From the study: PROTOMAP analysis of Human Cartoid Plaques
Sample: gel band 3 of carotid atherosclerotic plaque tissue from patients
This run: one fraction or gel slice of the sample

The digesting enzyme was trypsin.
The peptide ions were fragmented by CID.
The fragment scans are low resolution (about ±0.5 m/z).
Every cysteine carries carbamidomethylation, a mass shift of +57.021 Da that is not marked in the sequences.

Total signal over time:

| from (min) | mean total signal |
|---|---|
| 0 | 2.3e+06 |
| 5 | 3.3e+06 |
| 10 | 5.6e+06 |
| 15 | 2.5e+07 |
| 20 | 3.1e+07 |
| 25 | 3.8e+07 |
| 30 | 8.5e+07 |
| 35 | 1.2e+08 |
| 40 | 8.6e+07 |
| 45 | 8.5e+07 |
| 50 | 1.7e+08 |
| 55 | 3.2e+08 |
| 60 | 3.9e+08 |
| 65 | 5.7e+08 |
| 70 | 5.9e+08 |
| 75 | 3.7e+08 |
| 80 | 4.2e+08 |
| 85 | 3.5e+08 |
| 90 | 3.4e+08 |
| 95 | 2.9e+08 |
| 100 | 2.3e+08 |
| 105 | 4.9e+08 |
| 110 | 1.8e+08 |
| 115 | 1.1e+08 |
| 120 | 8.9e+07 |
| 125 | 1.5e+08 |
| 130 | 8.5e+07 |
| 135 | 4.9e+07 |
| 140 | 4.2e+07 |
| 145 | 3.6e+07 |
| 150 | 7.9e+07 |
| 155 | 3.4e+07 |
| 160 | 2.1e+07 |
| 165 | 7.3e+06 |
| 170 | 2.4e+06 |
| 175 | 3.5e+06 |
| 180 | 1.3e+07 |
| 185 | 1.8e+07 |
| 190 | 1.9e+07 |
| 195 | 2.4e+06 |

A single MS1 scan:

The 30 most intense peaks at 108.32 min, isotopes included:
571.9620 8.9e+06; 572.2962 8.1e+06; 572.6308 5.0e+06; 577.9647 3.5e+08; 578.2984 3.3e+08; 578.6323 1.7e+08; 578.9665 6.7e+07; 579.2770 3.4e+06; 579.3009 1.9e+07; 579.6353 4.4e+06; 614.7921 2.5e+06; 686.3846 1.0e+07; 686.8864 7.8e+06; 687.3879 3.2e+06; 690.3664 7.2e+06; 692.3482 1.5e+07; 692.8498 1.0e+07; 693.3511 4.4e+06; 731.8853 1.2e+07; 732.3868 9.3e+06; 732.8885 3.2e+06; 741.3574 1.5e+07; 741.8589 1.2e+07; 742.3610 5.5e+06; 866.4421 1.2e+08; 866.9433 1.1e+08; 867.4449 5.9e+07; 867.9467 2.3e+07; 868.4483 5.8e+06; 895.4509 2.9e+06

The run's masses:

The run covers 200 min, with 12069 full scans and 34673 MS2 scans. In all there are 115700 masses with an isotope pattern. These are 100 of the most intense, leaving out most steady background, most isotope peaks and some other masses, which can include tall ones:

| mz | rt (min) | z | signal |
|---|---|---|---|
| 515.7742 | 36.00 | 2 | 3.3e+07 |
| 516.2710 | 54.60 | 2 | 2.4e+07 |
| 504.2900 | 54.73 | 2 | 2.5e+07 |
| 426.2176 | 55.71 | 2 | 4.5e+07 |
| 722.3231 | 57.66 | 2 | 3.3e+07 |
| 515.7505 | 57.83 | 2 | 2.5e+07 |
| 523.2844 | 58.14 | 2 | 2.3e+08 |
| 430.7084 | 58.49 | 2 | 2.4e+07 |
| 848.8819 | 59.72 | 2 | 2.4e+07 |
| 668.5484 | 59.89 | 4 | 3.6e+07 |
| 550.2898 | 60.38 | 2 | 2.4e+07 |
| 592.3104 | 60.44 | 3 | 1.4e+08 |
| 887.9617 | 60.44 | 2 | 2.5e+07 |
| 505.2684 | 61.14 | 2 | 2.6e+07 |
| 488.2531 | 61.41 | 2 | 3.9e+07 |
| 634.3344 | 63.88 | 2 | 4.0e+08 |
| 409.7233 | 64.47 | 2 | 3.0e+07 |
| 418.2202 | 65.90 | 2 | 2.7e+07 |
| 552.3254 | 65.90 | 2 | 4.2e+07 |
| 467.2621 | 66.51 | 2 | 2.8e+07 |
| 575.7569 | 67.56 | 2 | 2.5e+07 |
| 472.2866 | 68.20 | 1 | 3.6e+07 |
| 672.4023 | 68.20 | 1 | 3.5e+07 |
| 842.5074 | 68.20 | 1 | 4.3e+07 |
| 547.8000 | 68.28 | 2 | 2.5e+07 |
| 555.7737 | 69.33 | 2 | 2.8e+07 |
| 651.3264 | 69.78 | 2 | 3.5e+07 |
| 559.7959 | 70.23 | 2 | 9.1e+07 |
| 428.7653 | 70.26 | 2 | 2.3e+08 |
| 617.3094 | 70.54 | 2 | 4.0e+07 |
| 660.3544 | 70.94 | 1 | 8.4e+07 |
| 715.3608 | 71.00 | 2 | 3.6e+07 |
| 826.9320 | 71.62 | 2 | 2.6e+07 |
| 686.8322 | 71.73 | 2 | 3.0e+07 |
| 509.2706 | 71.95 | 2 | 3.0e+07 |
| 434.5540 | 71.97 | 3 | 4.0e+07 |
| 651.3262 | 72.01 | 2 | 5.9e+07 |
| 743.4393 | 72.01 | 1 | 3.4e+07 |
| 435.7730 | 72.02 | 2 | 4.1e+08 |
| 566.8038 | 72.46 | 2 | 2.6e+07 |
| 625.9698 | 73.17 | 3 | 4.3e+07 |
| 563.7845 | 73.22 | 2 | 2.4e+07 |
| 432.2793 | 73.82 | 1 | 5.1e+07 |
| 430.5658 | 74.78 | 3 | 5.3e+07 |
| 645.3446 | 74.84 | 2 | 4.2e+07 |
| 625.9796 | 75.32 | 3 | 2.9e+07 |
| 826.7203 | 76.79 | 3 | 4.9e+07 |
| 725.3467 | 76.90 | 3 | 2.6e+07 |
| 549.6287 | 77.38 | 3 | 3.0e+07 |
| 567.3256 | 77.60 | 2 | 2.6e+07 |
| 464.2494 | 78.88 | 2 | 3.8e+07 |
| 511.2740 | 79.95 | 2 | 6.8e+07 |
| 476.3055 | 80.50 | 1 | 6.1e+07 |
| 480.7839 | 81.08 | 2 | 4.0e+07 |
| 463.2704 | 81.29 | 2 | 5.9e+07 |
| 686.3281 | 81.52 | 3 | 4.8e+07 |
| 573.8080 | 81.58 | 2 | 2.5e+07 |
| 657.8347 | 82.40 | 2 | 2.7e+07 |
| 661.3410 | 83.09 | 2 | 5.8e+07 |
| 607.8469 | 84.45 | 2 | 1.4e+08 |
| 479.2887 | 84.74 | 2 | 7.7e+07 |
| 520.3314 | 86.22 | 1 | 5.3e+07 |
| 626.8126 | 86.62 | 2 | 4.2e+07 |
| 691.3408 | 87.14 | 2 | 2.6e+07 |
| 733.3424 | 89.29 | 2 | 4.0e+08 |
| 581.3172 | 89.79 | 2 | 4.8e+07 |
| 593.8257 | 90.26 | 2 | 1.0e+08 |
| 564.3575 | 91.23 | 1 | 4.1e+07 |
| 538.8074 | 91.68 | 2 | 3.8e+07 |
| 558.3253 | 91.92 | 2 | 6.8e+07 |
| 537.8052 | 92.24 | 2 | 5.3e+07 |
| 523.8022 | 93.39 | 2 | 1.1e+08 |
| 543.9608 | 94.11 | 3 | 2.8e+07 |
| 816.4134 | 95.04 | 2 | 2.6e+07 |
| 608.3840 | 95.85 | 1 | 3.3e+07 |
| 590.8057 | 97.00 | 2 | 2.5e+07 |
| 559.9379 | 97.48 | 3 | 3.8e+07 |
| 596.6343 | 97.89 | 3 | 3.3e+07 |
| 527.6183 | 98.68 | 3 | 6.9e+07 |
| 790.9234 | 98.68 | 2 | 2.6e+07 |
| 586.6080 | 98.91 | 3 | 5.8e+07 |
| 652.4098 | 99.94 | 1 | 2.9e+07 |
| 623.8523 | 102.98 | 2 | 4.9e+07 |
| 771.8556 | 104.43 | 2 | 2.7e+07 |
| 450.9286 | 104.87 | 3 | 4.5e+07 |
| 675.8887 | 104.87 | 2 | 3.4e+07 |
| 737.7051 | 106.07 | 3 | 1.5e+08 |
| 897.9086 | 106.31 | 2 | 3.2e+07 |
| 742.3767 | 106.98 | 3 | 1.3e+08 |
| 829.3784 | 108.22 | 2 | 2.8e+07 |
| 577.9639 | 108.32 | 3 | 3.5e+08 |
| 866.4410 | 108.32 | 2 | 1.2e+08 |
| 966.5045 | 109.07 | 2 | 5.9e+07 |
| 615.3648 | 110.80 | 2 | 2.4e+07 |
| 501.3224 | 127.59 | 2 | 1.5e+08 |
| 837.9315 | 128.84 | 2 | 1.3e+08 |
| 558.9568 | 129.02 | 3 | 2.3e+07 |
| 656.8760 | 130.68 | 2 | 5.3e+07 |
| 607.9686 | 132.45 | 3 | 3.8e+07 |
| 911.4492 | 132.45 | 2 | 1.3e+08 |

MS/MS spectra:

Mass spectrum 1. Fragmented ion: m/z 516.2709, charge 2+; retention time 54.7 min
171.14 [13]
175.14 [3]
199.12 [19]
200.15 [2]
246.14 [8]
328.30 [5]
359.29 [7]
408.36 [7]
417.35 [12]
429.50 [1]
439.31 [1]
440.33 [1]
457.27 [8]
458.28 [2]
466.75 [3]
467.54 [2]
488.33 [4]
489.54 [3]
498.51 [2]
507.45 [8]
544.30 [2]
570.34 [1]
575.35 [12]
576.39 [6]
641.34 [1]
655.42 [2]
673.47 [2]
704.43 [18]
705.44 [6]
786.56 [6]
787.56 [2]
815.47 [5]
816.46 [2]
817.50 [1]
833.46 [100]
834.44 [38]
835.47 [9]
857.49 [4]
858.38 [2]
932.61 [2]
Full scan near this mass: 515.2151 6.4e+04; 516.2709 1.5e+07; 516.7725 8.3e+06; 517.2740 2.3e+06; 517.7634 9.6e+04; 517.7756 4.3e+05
Peaks accounted for: y7 833.46 | y7 M+1 834.44 | b2 199.12 | y6 704.43 | a2 171.14 | y7 2+ 417.35 | y5 575.35 | p-H2O 2+ 507.45 | b4 457.27 | y2 246.14 | y3 359.29 | y7-H2O 2+ 408.36 | b7 786.56 | y5 M+1 576.39 | y6 M+1 705.44 | b3 328.30 | y7-H2O 815.47 | b8 857.49 | y4 488.33 | y1 175.14 | y8 2+ 466.75 | b6 673.47 | b7 M+1 787.56 | b5 544.30 | y8 932.61 | b8 M+1 858.38 | b4 M+1 458.28 | b4-H2O 439.31
Proposed sequence: VVEESELAR
Certainty: secure, 99%
Competing matches: nothing close

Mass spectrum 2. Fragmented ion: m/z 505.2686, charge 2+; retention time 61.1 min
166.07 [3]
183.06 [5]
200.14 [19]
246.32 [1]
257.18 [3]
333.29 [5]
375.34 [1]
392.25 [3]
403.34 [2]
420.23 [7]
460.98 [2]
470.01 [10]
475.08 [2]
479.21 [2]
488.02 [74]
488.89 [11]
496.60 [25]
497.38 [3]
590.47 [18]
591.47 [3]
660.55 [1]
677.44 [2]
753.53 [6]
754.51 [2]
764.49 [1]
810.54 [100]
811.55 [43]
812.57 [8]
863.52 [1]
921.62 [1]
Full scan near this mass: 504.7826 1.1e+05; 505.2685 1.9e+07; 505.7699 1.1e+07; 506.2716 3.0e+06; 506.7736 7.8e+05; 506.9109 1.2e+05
Peaks accounted for: y8 810.54 | y8 M+1 811.55 | p-H2O 2+ 496.60 | b2 200.14 | y6 590.47 | y9 2+ 470.01 | b4 420.23 | y7 753.53 | b2-NH3 183.06 | y3 333.29 | y6 M+1 591.47 | a4 392.25 | b3 257.18 | y7 M+1 754.51 | b7 677.44 | b4-NH3 403.34 | b8 764.49 | b9 863.52 | y2 246.32
Proposed sequence: AQGYSGLSVK
Certainty: secure, 99%
Competing matches: nothing close

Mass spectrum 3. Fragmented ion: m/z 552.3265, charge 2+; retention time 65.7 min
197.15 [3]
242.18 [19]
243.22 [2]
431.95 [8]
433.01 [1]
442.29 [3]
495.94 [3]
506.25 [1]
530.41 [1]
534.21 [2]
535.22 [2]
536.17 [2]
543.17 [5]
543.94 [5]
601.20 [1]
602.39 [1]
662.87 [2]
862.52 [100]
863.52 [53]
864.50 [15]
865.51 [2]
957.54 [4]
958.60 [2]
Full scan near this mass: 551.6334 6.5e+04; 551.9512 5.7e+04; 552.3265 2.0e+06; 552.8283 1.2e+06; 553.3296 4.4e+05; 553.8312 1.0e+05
Peaks accounted for: y8 862.52 | y8 M+1 863.52 | b2 242.18 | y8 2+ 431.95 | b9 957.54 | y9 2+ 495.94 | b9 M+1 958.60
Proposed sequence: LKPYGALVDK
Certainty: probable, 90%
Competing matches: nothing close

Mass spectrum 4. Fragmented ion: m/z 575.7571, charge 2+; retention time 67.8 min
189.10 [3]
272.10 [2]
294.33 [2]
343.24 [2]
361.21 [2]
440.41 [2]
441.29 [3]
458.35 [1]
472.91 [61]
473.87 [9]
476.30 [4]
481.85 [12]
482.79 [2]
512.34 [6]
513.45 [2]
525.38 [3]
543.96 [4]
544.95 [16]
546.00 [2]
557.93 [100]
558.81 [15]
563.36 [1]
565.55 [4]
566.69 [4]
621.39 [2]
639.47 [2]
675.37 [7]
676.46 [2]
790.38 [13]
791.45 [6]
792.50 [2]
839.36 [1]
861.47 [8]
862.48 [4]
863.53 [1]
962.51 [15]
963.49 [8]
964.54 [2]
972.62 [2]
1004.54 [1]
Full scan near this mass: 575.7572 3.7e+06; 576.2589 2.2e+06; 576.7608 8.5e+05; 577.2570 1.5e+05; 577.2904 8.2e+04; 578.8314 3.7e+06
Peaks accounted for: y8-H2O 2+ 472.91 | y8 962.51 | y6 790.38 | y8 2+ 481.85 | y7 861.47 | y8 M+1 963.49 | y5 675.37 | y6 M+1 791.45 | y4 512.34 | b5 476.30 | y7 M+1 862.48 | b2 189.10 | y3 441.29 | y9 2+ 525.38 | y5 M+1 676.46 | b3-H2O 272.10 | b4-H2O 343.24 | y2 294.33 | b4 361.21 | y4 M+1 513.45 | b8-H2O 839.36
Proposed sequence: TSTADYAM(ox)FK
Certainty: secure, 99%
Competing matches: nothing close

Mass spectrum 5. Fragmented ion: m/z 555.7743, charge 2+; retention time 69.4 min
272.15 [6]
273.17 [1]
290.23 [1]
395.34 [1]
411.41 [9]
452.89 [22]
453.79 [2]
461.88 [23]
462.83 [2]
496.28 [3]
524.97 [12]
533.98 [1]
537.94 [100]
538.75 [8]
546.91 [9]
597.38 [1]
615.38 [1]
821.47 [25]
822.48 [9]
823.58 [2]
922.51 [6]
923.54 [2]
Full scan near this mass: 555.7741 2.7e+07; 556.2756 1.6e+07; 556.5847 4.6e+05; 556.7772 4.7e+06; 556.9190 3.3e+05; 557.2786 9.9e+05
Peaks accounted for: y7 821.47 | y8 2+ 461.88 | y8-H2O 2+ 452.89 | p-H2O 2+ 546.91 | y7 M+1 822.48 | y7 2+ 411.41 | y8 922.51 | b3-H2O 272.15 | y4 496.28 | y8 M+1 923.54 | y3 395.34 | b6 615.38 | b3 290.23 | b6-H2O 597.38
Proposed sequence: STTPDITGYR
Certainty: probable, 90%
Competing matches: nothing close

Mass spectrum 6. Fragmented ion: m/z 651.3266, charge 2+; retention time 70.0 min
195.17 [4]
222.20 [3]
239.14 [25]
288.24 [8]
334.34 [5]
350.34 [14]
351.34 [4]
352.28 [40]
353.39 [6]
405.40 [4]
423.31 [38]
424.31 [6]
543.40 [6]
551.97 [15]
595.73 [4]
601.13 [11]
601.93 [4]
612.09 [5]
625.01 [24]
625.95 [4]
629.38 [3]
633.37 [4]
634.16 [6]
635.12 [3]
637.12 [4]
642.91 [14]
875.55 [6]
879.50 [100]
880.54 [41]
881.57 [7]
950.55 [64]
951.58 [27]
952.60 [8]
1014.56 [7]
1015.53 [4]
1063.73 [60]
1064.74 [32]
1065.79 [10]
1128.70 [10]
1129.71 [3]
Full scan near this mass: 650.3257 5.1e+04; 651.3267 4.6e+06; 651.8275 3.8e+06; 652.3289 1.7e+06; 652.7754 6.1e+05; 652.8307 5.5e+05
Peaks accounted for: y7 879.50 | y8 950.55 | y9 1063.73 | y7 M+1 880.54 | b3 352.28 | b4 423.31 | y9 M+1 1064.74 | y8 M+1 951.58 | b2 239.14 | y10 2+ 601.13 | y2 288.24 | b9 1014.56 | b3 M+1 353.39 | b4 M+1 424.31 | b3-H2O 334.34 | b9 M+1 1015.53 | b4-H2O 405.40 | b2-NH3 222.20
Proposed sequence: THLAPYSDELR
Certainty: secure, 99%
Competing matches: nothing close

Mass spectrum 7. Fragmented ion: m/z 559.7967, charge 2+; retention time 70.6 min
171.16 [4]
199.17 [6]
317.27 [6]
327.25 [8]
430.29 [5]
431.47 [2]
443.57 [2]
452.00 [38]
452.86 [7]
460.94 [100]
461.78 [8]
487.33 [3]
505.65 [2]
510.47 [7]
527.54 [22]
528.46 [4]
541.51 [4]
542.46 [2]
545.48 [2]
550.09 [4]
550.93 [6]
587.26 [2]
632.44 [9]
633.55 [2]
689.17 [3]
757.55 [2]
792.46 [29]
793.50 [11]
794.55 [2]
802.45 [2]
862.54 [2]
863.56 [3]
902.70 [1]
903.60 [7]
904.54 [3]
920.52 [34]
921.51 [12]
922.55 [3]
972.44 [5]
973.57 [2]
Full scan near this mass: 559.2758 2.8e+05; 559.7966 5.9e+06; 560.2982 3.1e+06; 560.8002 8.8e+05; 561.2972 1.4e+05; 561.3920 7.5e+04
Peaks accounted for: y8 2+ 460.94 | y8-H2O 2+ 452.00 | y8 920.52 | y7 792.46 | y8 M+1 921.51 | y7 M+1 793.50 | y6 632.44 | b3 327.25 | y9 2+ 510.47 | b2 199.17 | y3 317.27 | p-H2O 2+ 550.93 | b9 972.44 | y4 430.29 | a2 171.16 | b4 487.33 | y5 545.48 | y6 M+1 633.55 | b7 802.45 | b9 M+1 973.57 | y4 M+1 431.47
Proposed sequence: VVQCSDLGLK
Certainty: secure, 99%
Competing matches: nothing close

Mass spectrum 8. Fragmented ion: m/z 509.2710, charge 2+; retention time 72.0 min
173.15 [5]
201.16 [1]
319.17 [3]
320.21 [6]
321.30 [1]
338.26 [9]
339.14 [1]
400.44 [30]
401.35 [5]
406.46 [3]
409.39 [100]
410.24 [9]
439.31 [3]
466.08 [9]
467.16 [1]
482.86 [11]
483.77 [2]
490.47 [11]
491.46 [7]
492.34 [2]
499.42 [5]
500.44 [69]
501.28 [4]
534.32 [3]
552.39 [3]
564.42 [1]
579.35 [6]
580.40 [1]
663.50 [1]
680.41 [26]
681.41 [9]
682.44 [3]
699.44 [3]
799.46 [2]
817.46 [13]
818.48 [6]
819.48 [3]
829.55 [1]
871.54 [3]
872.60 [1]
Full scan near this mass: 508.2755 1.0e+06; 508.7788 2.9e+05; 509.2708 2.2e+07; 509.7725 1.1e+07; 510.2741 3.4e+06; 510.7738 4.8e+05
Peaks accounted for: y7 2+ 409.39 | p-H2O 2+ 500.44 | y7-H2O 2+ 400.44 | y6 680.41 | y7 817.46 | y8 2+ or y4 466.08 | b3 338.26 | y7 M+1 818.48 | b3-H2O 320.21 | y5 579.35 | a2 173.15 | b6 699.44 | b8 871.54 | b4 439.31 | b5 552.39 | b5-H2O 534.32 | y3 319.17 | y7-H2O 799.46 | b8 M+1 872.60 | y5 M+1 580.40 | b2 201.16
Proposed sequence: SLHTLFGDK
Certainty: secure, 99%
Competing matches: nothing close

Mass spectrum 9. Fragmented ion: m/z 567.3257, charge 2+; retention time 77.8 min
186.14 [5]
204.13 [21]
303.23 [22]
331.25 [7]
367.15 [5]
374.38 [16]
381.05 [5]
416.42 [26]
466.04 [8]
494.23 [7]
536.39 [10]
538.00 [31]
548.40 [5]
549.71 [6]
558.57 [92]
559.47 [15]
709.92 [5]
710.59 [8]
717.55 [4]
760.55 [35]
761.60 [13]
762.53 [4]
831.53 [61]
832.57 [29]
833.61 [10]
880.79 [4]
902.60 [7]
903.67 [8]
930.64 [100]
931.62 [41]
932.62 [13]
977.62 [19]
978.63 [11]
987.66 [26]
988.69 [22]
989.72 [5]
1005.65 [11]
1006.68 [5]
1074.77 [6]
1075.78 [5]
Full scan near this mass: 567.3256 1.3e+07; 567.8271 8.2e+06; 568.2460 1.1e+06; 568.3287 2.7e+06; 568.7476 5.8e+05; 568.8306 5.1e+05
Peaks accounted for: b8 930.64 | p-H2O 2+ 558.57 | b7 831.53 | b8 M+1 931.62 | b6 760.55 | b7 M+1 832.57 | b7 2+ 416.42 | b9 987.66 | y3 303.23 | y2 204.13 | y9 977.62 | y4 374.38 | b6 M+1 761.60 | y9 M+1 978.63 | a4 536.39 | b8 2+ 466.04 | a8 902.60 | b5 2+ 331.25 | y2-H2O 186.14 | y7 717.55
Proposed sequence: RPYFPVAVGK
Certainty: secure, 99%
Competing matches: nothing close

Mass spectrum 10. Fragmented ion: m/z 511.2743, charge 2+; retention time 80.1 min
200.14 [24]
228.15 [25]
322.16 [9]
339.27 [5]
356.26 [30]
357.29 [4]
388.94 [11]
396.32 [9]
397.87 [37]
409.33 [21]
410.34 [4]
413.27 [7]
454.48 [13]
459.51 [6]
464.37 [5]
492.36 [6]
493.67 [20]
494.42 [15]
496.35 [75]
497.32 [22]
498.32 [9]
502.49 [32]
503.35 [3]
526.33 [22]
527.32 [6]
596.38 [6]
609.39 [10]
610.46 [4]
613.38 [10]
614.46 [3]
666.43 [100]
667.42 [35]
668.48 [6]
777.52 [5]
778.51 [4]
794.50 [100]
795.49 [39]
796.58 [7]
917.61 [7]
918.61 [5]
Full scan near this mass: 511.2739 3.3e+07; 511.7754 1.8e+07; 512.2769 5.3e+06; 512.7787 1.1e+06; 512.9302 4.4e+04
Peaks accounted for: y7 794.50 | y6 666.43 | y4 496.35 | y7 M+1 795.49 | y7 2+ 397.87 | y6 M+1 667.42 | p-H2O 2+ 502.49 | b3 356.26 | b2 228.15 | a2 200.14 | b5 526.33 | y4 M+1 497.32 | y3 409.33 | y8 2+ 454.48 | y7-H2O 2+ 388.94 | b6 613.38 | y5 609.39 | b4-NH3 396.32 | y2 322.16 | b4 413.27 | b6-NH3 596.38 | b5 M+1 527.32 | y7-NH3 777.52 | b3-NH3 339.27 | b3 M+1 357.29 | y5 M+1 610.46 | y3 M+1 410.34 | b6 M+1 614.46
Proposed sequence: NLQGISSFR
Certainty: secure, 99%
Competing matches: nothing close

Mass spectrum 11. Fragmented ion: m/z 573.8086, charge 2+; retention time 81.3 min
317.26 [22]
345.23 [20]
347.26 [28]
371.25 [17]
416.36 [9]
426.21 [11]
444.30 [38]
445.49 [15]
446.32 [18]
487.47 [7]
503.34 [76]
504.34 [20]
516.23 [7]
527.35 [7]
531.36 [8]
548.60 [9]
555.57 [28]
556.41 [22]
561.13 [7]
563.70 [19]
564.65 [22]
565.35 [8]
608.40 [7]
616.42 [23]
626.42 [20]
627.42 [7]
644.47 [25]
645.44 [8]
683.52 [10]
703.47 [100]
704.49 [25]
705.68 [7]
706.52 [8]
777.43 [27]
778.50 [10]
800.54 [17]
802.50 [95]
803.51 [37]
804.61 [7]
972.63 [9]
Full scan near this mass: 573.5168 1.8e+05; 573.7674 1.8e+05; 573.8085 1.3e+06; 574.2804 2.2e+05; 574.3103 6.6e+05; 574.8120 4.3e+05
Peaks accounted for: y7 703.47 | y8 802.50 | y5 503.34 | b5 444.30 | y8 M+1 803.51 | y3 347.26 | y7 M+1 704.49 | b7 644.47 | y6 616.42 | a4 317.26 | b4 345.23 | y5 M+1 504.34 | b7-H2O 626.42 | y4 446.32 | b9 800.54 | b5 M+1 445.49 | b8-H2O 683.52 | a5 416.36 | y10 972.63 | b6 531.36 | b7 M+1 645.44
Proposed sequence: SSGIVSLGVGDR
Certainty: secure, 99%
Competing matches: nothing close

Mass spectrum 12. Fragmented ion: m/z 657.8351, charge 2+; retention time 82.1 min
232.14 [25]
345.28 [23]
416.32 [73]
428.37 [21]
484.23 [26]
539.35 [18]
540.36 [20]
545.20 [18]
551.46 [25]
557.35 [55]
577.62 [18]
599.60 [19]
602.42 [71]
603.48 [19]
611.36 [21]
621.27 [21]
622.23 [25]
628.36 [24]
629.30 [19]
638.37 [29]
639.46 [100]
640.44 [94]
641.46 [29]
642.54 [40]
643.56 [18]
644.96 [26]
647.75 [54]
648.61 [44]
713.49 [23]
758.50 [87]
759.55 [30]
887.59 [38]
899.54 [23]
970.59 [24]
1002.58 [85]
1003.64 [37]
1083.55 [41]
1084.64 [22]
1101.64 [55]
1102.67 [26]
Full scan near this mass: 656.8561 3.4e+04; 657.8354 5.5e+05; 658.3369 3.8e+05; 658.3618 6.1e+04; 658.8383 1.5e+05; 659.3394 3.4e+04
Peaks accounted for: y8 758.50 | y10 1002.58 | y4 416.32 | y6 602.42 | y11 1101.64 | b5 557.35 | b11 1083.55 | y9 887.59 | y10 M+1 1003.64 | y8 M+1 759.55 | b6-H2O 638.37 | y11 M+1 1102.67 | y11 2+ 551.46 | y2 232.14 | b10 970.59 | y3 345.28 | b7 713.49 | b9 899.54 | b4 428.37 | b5-NH3 540.36 | y6 M+1 603.48 | y12-H2O 2+ 599.60 | b5-H2O 539.35
Proposed sequence: VNVDEVGGEALGR
Certainty: secure, 99%
Competing matches: nothing close

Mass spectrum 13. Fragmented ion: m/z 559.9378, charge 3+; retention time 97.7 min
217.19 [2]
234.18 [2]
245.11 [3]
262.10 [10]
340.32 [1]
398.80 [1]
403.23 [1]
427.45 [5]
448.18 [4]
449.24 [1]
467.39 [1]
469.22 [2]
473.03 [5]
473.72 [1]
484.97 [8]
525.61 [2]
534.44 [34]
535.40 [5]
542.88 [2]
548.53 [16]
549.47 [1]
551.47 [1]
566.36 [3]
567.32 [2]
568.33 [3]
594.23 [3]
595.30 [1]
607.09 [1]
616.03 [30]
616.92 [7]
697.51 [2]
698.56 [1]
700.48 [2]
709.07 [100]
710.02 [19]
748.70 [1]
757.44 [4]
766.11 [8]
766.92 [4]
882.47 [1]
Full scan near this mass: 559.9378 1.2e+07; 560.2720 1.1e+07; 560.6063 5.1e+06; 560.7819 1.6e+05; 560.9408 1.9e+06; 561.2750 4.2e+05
Peaks accounted for: y12 2+ 709.07 | y10 2+ 534.44 | y11 2+ 616.03 | b2 262.10 | y9 2+ 484.97 | y8 2+ 427.45 | b3 448.18 | b2-NH3 245.11 | b4-NH3 594.23 | y5 568.33 | b4-NH3 M+1 595.30 | b3 M+1 449.24
Proposed sequence: FNWYVDGVEVHNAK
Certainty: secure, 99%
Competing matches: nothing close

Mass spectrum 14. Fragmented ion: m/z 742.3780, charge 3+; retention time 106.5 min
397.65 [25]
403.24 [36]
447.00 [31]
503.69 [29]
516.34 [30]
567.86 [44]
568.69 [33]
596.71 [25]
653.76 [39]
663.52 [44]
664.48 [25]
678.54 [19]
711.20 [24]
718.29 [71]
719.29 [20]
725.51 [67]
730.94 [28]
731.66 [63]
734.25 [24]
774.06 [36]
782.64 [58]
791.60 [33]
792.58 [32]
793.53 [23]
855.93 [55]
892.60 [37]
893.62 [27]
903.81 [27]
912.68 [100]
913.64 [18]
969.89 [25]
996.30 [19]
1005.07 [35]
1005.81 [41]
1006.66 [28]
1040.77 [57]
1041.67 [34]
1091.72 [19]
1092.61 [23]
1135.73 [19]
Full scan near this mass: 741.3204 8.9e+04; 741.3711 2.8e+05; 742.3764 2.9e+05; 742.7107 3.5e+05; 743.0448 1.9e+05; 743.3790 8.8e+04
Peaks accounted for: b13 2+ 718.29 | y6 663.52 | b10 2+ 567.86 | b9 1005.81 | b12 2+ 653.76 | b8 892.60 | y4 403.24 | y7 791.60 | b8 2+ 447.00 | y5 516.34 | b9 2+ 503.69 | b9 M+1 1006.66 | b8 M+1 893.62 | b11 2+ 596.71 | b7 2+ 397.65 | y10 1091.72
Proposed sequence: LGEHNIEVLEGNEQFINAAK
Certainty: secure, 99%
Competing matches: nothing close

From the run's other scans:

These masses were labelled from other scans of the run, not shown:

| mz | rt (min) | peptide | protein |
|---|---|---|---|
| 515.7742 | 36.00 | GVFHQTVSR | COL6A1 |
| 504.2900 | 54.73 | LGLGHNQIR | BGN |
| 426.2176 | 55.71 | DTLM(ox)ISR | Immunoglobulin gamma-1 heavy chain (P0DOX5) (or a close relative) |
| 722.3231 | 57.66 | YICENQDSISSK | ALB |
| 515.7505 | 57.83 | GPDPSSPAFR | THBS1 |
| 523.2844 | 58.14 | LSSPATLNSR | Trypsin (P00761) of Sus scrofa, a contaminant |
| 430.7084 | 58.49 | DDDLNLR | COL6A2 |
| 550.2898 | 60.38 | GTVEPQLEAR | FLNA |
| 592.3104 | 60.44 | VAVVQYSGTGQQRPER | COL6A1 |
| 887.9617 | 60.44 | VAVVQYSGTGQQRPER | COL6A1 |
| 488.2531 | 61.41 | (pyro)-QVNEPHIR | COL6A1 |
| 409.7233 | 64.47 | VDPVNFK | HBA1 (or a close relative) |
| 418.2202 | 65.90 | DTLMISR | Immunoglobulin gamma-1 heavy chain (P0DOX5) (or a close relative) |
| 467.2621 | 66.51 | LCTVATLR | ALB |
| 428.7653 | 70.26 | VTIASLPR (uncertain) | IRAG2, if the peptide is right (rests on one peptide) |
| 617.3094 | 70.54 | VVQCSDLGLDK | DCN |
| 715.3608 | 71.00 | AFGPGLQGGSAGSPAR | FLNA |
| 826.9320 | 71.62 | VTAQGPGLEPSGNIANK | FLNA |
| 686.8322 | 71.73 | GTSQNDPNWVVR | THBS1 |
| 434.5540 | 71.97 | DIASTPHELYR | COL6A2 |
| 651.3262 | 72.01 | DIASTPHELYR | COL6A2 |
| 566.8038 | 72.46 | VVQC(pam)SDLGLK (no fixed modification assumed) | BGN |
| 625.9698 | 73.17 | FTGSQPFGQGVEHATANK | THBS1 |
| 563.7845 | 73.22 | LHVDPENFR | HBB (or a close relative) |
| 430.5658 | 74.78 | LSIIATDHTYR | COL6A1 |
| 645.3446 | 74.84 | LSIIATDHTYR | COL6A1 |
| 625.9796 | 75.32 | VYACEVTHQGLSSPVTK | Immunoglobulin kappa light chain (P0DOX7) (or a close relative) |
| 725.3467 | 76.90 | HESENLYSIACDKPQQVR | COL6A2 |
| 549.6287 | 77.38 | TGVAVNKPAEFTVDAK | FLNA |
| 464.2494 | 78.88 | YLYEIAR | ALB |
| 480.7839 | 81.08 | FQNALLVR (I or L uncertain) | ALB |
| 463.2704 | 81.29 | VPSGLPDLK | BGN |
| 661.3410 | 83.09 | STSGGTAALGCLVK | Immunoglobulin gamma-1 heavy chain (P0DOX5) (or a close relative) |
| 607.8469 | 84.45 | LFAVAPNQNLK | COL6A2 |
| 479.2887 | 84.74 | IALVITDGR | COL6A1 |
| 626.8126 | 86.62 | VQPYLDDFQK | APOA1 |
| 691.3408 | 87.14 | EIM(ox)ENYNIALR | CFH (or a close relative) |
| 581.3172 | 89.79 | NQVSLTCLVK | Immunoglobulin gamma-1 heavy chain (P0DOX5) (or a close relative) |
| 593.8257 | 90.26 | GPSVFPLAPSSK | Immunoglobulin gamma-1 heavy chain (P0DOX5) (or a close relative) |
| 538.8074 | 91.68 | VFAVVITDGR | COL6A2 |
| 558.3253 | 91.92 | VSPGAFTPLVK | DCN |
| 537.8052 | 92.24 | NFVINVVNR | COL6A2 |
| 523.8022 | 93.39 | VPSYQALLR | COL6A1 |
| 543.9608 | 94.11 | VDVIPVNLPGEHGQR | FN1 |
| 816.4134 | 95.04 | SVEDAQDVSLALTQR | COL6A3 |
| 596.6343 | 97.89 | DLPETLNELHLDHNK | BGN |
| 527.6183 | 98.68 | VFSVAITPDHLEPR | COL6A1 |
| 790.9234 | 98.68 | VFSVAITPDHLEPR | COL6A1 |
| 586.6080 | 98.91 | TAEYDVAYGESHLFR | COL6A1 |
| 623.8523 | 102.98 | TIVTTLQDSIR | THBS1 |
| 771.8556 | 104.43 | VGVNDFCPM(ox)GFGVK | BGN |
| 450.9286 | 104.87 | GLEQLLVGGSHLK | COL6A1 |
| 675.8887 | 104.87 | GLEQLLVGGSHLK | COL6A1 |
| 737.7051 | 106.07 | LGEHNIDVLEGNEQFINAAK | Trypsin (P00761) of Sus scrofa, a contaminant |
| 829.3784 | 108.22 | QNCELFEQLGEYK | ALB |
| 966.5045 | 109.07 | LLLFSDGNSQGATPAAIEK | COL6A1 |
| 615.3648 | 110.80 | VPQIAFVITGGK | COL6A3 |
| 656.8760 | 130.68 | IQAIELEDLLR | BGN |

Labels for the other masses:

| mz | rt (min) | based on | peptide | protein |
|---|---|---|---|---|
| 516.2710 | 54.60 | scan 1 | VVEESELAR | C9 |
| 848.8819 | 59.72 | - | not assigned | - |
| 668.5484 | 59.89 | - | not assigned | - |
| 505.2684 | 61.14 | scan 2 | AQGYSGLSVK | THBS1 |
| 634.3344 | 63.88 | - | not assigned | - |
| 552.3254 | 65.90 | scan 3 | LKPYGALVDK | COL6A1 |
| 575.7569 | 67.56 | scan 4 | TSTADYAM(ox)FK | FGG |
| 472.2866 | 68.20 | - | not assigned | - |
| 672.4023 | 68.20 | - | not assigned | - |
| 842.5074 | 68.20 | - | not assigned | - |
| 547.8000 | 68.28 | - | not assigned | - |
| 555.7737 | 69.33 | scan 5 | STTPDITGYR | FN1 |
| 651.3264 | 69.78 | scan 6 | THLAPYSDELR | APOA1 |
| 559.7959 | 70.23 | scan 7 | VVQCSDLGLK | BGN |
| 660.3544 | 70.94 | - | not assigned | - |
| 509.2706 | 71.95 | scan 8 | SLHTLFGDK | ALB |
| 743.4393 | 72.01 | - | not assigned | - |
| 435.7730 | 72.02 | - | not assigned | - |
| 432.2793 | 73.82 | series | likely an ethoxylated polymer, in a series 44.026 Da apart in neutral mass | - |
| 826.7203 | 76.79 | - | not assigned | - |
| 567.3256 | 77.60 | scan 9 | RPYFPVAVGK | CFH (or a close relative) |
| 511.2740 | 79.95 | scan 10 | NLQGISSFR | COL6A2 |
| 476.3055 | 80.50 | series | likely an ethoxylated polymer, in a series 44.026 Da apart in neutral mass | - |
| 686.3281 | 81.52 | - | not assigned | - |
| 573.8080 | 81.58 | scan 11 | SSGIVSLGVGDR | COL6A3 |
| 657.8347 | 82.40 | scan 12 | VNVDEVGGEALGR | HBB (or a close relative) |
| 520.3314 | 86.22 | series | likely an ethoxylated polymer, in a series 44.026 Da apart in neutral mass | - |
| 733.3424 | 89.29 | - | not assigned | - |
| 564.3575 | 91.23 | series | likely an ethoxylated polymer, in a series 44.026 Da apart in neutral mass | - |
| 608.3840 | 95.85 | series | likely an ethoxylated polymer, in a series 44.026 Da apart in neutral mass | - |
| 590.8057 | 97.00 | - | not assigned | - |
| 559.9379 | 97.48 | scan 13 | FNWYVDGVEVHNAK | Immunoglobulin gamma-1 heavy chain (P0DOX5) (or a close relative) |
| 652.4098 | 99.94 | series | likely an ethoxylated polymer, in a series 44.026 Da apart in neutral mass | - |
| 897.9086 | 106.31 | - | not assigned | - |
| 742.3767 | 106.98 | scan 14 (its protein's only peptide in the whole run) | LGEHNIEVLEGNEQFINAAK | PRSS1 (or a close relative) (rests on one peptide) |
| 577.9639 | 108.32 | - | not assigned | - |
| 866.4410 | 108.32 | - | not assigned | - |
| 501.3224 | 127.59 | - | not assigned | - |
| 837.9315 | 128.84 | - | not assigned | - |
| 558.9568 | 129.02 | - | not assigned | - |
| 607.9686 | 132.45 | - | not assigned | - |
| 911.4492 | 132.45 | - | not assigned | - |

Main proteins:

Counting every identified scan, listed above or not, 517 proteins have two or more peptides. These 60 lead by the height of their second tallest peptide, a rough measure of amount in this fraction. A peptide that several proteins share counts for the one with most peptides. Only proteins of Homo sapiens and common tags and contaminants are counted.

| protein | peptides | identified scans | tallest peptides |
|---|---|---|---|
| Trypsin (P00761, Sus scrofa), a common contaminant | 16 | 69 | 5.3e+08 2.3e+08 1.5e+08 |
| Collagen alpha-1(VI) chain (COL6A1, P12109) | 51 | 187 | 1.4e+08 1.1e+08 7.7e+07 |
| Immunoglobulin gamma-1 heavy chain (P0DOX5) | 24 | 130 | 1.0e+08 7.5e+07 5.8e+07 |
| Collagen alpha-2(VI) chain (COL6A2, P12110) | 38 | 176 | 1.4e+08 6.8e+07 5.9e+07 |
| Biglycan (BGN, P21810) | 20 | 94 | 9.1e+07 5.9e+07 5.3e+07 |
| Thrombospondin-1 (THBS1, P07996) | 50 | 212 | 4.9e+07 4.3e+07 3.0e+07 |
| Albumin (ALB, P02768) | 49 | 248 | 6.9e+07 4.0e+07 3.8e+07 |
| Decorin (DCN, P07585) | 14 | 69 | 6.8e+07 4.0e+07 1.9e+07 |
| Apolipoprotein A-I (APOA1, P02647) | 34 | 172 | 4.2e+07 3.5e+07 2.3e+07 |
| Filamin-A (FLNA, P21333) | 122 | 374 | 3.6e+07 3.0e+07 2.9e+07 |
| Fibronectin (FN1, P02751) | 70 | 235 | 2.8e+07 2.8e+07 1.8e+07 |
| Complement factor H (CFH, P08603) | 64 | 287 | 3.0e+07 2.6e+07 2.6e+07 |
| Collagen alpha-3(VI) chain (COL6A3, P12111) | 101 | 299 | 2.6e+07 2.5e+07 2.4e+07 |
| Hemoglobin subunit beta (HBB, P68871) | 15 | 59 | 2.7e+07 2.4e+07 2.2e+07 |
| Adipocyte enhancer-binding protein 1 (AEBP1, Q8IUX7) | 32 | 94 | 2.0e+07 2.0e+07 1.7e+07 |
| Vitronectin (VTN, P04004) | 15 | 62 | 2.1e+07 2.0e+07 1.6e+07 |
| Tenascin (TNC, P24821) | 65 | 169 | 2.1e+07 1.7e+07 1.3e+07 |
| Fibrinogen gamma chain (FGG, P02679) | 26 | 71 | 2.5e+07 1.7e+07 1.3e+07 |
| Keratin, type II cytoskeletal 1 (KRT1, P04264), a common contaminant | 42 | 116 | 2.4e+07 1.6e+07 1.6e+07 |
| Actin, cytoplasmic 2 (ACTG1, P63261) | 17 | 69 | 1.9e+07 1.6e+07 1.5e+07 |
| Complement component C9 (C9, P02748) | 20 | 60 | 2.4e+07 1.5e+07 1.2e+07 |
| Alpha-1-antitrypsin (SERPINA1, P01009) | 25 | 69 | 1.5e+07 1.4e+07 1.1e+07 |
| Keratin, type I cytoskeletal 10 (KRT10, P13645), a common contaminant | 34 | 76 | 1.3e+07 1.3e+07 8.5e+06 |
| Fibrinogen beta chain (FGB, P02675) | 21 | 57 | 1.6e+07 1.3e+07 8.2e+06 |
| Vinculin (VCL, P18206) | 51 | 157 | 1.4e+07 1.2e+07 1.0e+07 |
| Complement C3 (C3, P01024) | 62 | 151 | 1.3e+07 1.2e+07 1.2e+07 |
| Histone H4 (H4C1, P62805) | 6 | 23 | 1.9e+07 1.2e+07 9.1e+06 |
| Serum amyloid P-component (APCS, P02743) | 6 | 13 | 1.1e+07 1.1e+07 9.1e+06 |
| Versican core protein (VCAN, P13611) | 17 | 29 | 1.2e+07 1.0e+07 7.3e+06 |
| Hemoglobin subunit alpha (HBA1, P69905) | 12 | 24 | 3.0e+07 1.0e+07 9.7e+06 |
| Histone H3.3 (H3-3A, P84243) (or a close relative) | 4 | 8 | 1.8e+07 1.0e+07 6.1e+06 |
| Thrombospondin-2 (THBS2, P35442) | 30 | 111 | 1.1e+07 9.1e+06 7.3e+06 |
| Ceruloplasmin (CP, P00450) | 28 | 83 | 1.6e+07 9.0e+06 8.9e+06 |
| Fibrinogen alpha chain (FGA, P02671) | 19 | 44 | 1.2e+07 8.7e+06 5.2e+06 |
| Immunoglobulin kappa light chain (P0DOX7) (or a close relative) | 10 | 34 | 2.9e+07 8.7e+06 7.1e+06 |
| Inter-alpha-trypsin inhibitor heavy chain H2 (ITIH2, P19823) | 12 | 25 | 1.4e+07 8.7e+06 4.2e+06 |
| Plasminogen (PLG, P00747) | 26 | 70 | 8.6e+06 8.6e+06 5.0e+06 |
| Keratin, type I cytoskeletal 9 (KRT9, P35527), a common contaminant | 21 | 73 | 1.1e+07 7.8e+06 7.1e+06 |
| Immunoglobulin heavy constant mu (IGHM, P01871) | 14 | 33 | 9.9e+06 7.4e+06 6.0e+06 |
| Neuroblast differentiation-associated protein AHNAK (AHNAK, Q09666) | 194 | 376 | 1.7e+07 7.3e+06 6.8e+06 |
| Vimentin (VIM, P08670) | 29 | 78 | 9.0e+06 7.3e+06 5.7e+06 |
| Actin, aortic smooth muscle (ACTA2, P62736) (or a close relative) | 4 | 13 | 9.5e+06 7.2e+06 4.9e+06 |
| Collagen alpha-1(I) chain (COL1A1, P02452) | 27 | 61 | 1.1e+07 6.5e+06 6.1e+06 |
| Basement membrane-specific heparan sulfate proteoglycan core protein (HSPG2, P98160) | 71 | 127 | 5.7e+06 5.6e+06 5.4e+06 |
| Histone H2A type 1-A (H2AC1, Q96QV6) (or a close relative) | 3 | 6 | 6.1e+06 5.6e+06 2.4e+05 |
| Keratin, type II cytoskeletal 2 epidermal (KRT2, P35908), a common contaminant | 23 | 41 | 6.6e+06 5.2e+06 4.4e+06 |
| Talin-1 (TLN1, Q9Y490) | 82 | 202 | 9.4e+06 5.1e+06 4.2e+06 |
| Myosin-9 (MYH9, P35579) | 85 | 177 | 5.4e+06 5.0e+06 3.6e+06 |
| Hypoxia up-regulated protein 1 (HYOU1, Q9Y4L1) | 31 | 58 | 6.1e+06 5.0e+06 3.8e+06 |
| Plasma protease C1 inhibitor (SERPING1, P05155) | 14 | 45 | 1.4e+07 5.0e+06 4.5e+06 |
| Collagen alpha-1(XIV) chain (COL14A1, Q05707) | 39 | 84 | 6.3e+06 4.9e+06 4.8e+06 |
| Beta-2-glycoprotein 1 (APOH, P02749) | 12 | 46 | 6.0e+06 4.7e+06 2.7e+06 |
| Nidogen-1 (NID1, P14543) | 28 | 60 | 4.6e+06 4.0e+06 3.7e+06 |
| Caldesmon (CALD1, Q05682) | 27 | 52 | 5.6e+06 4.0e+06 3.9e+06 |
| Neutrophil defensin 3 (DEFA3, P59666) (or a close relative) | 2 | 2 | 7.8e+06 4.0e+06 |
| Complement C4-B (C4B, P0C0L5) | 42 | 68 | 4.7e+06 3.9e+06 3.5e+06 |
| Transforming growth factor-beta-induced protein ig-h3 (TGFBI, Q15582) | 19 | 51 | 4.0e+06 3.9e+06 2.3e+06 |
| Metalloproteinase inhibitor 1 (TIMP1, P01033) | 6 | 14 | 5.4e+06 3.9e+06 3.8e+06 |
| Nidogen-2 (NID2, Q14112) | 28 | 55 | 6.4e+06 3.8e+06 2.5e+06 |
| Alpha-2-macroglobulin (A2M, P01023) | 37 | 73 | 6.2e+06 3.7e+06 3.7e+06 |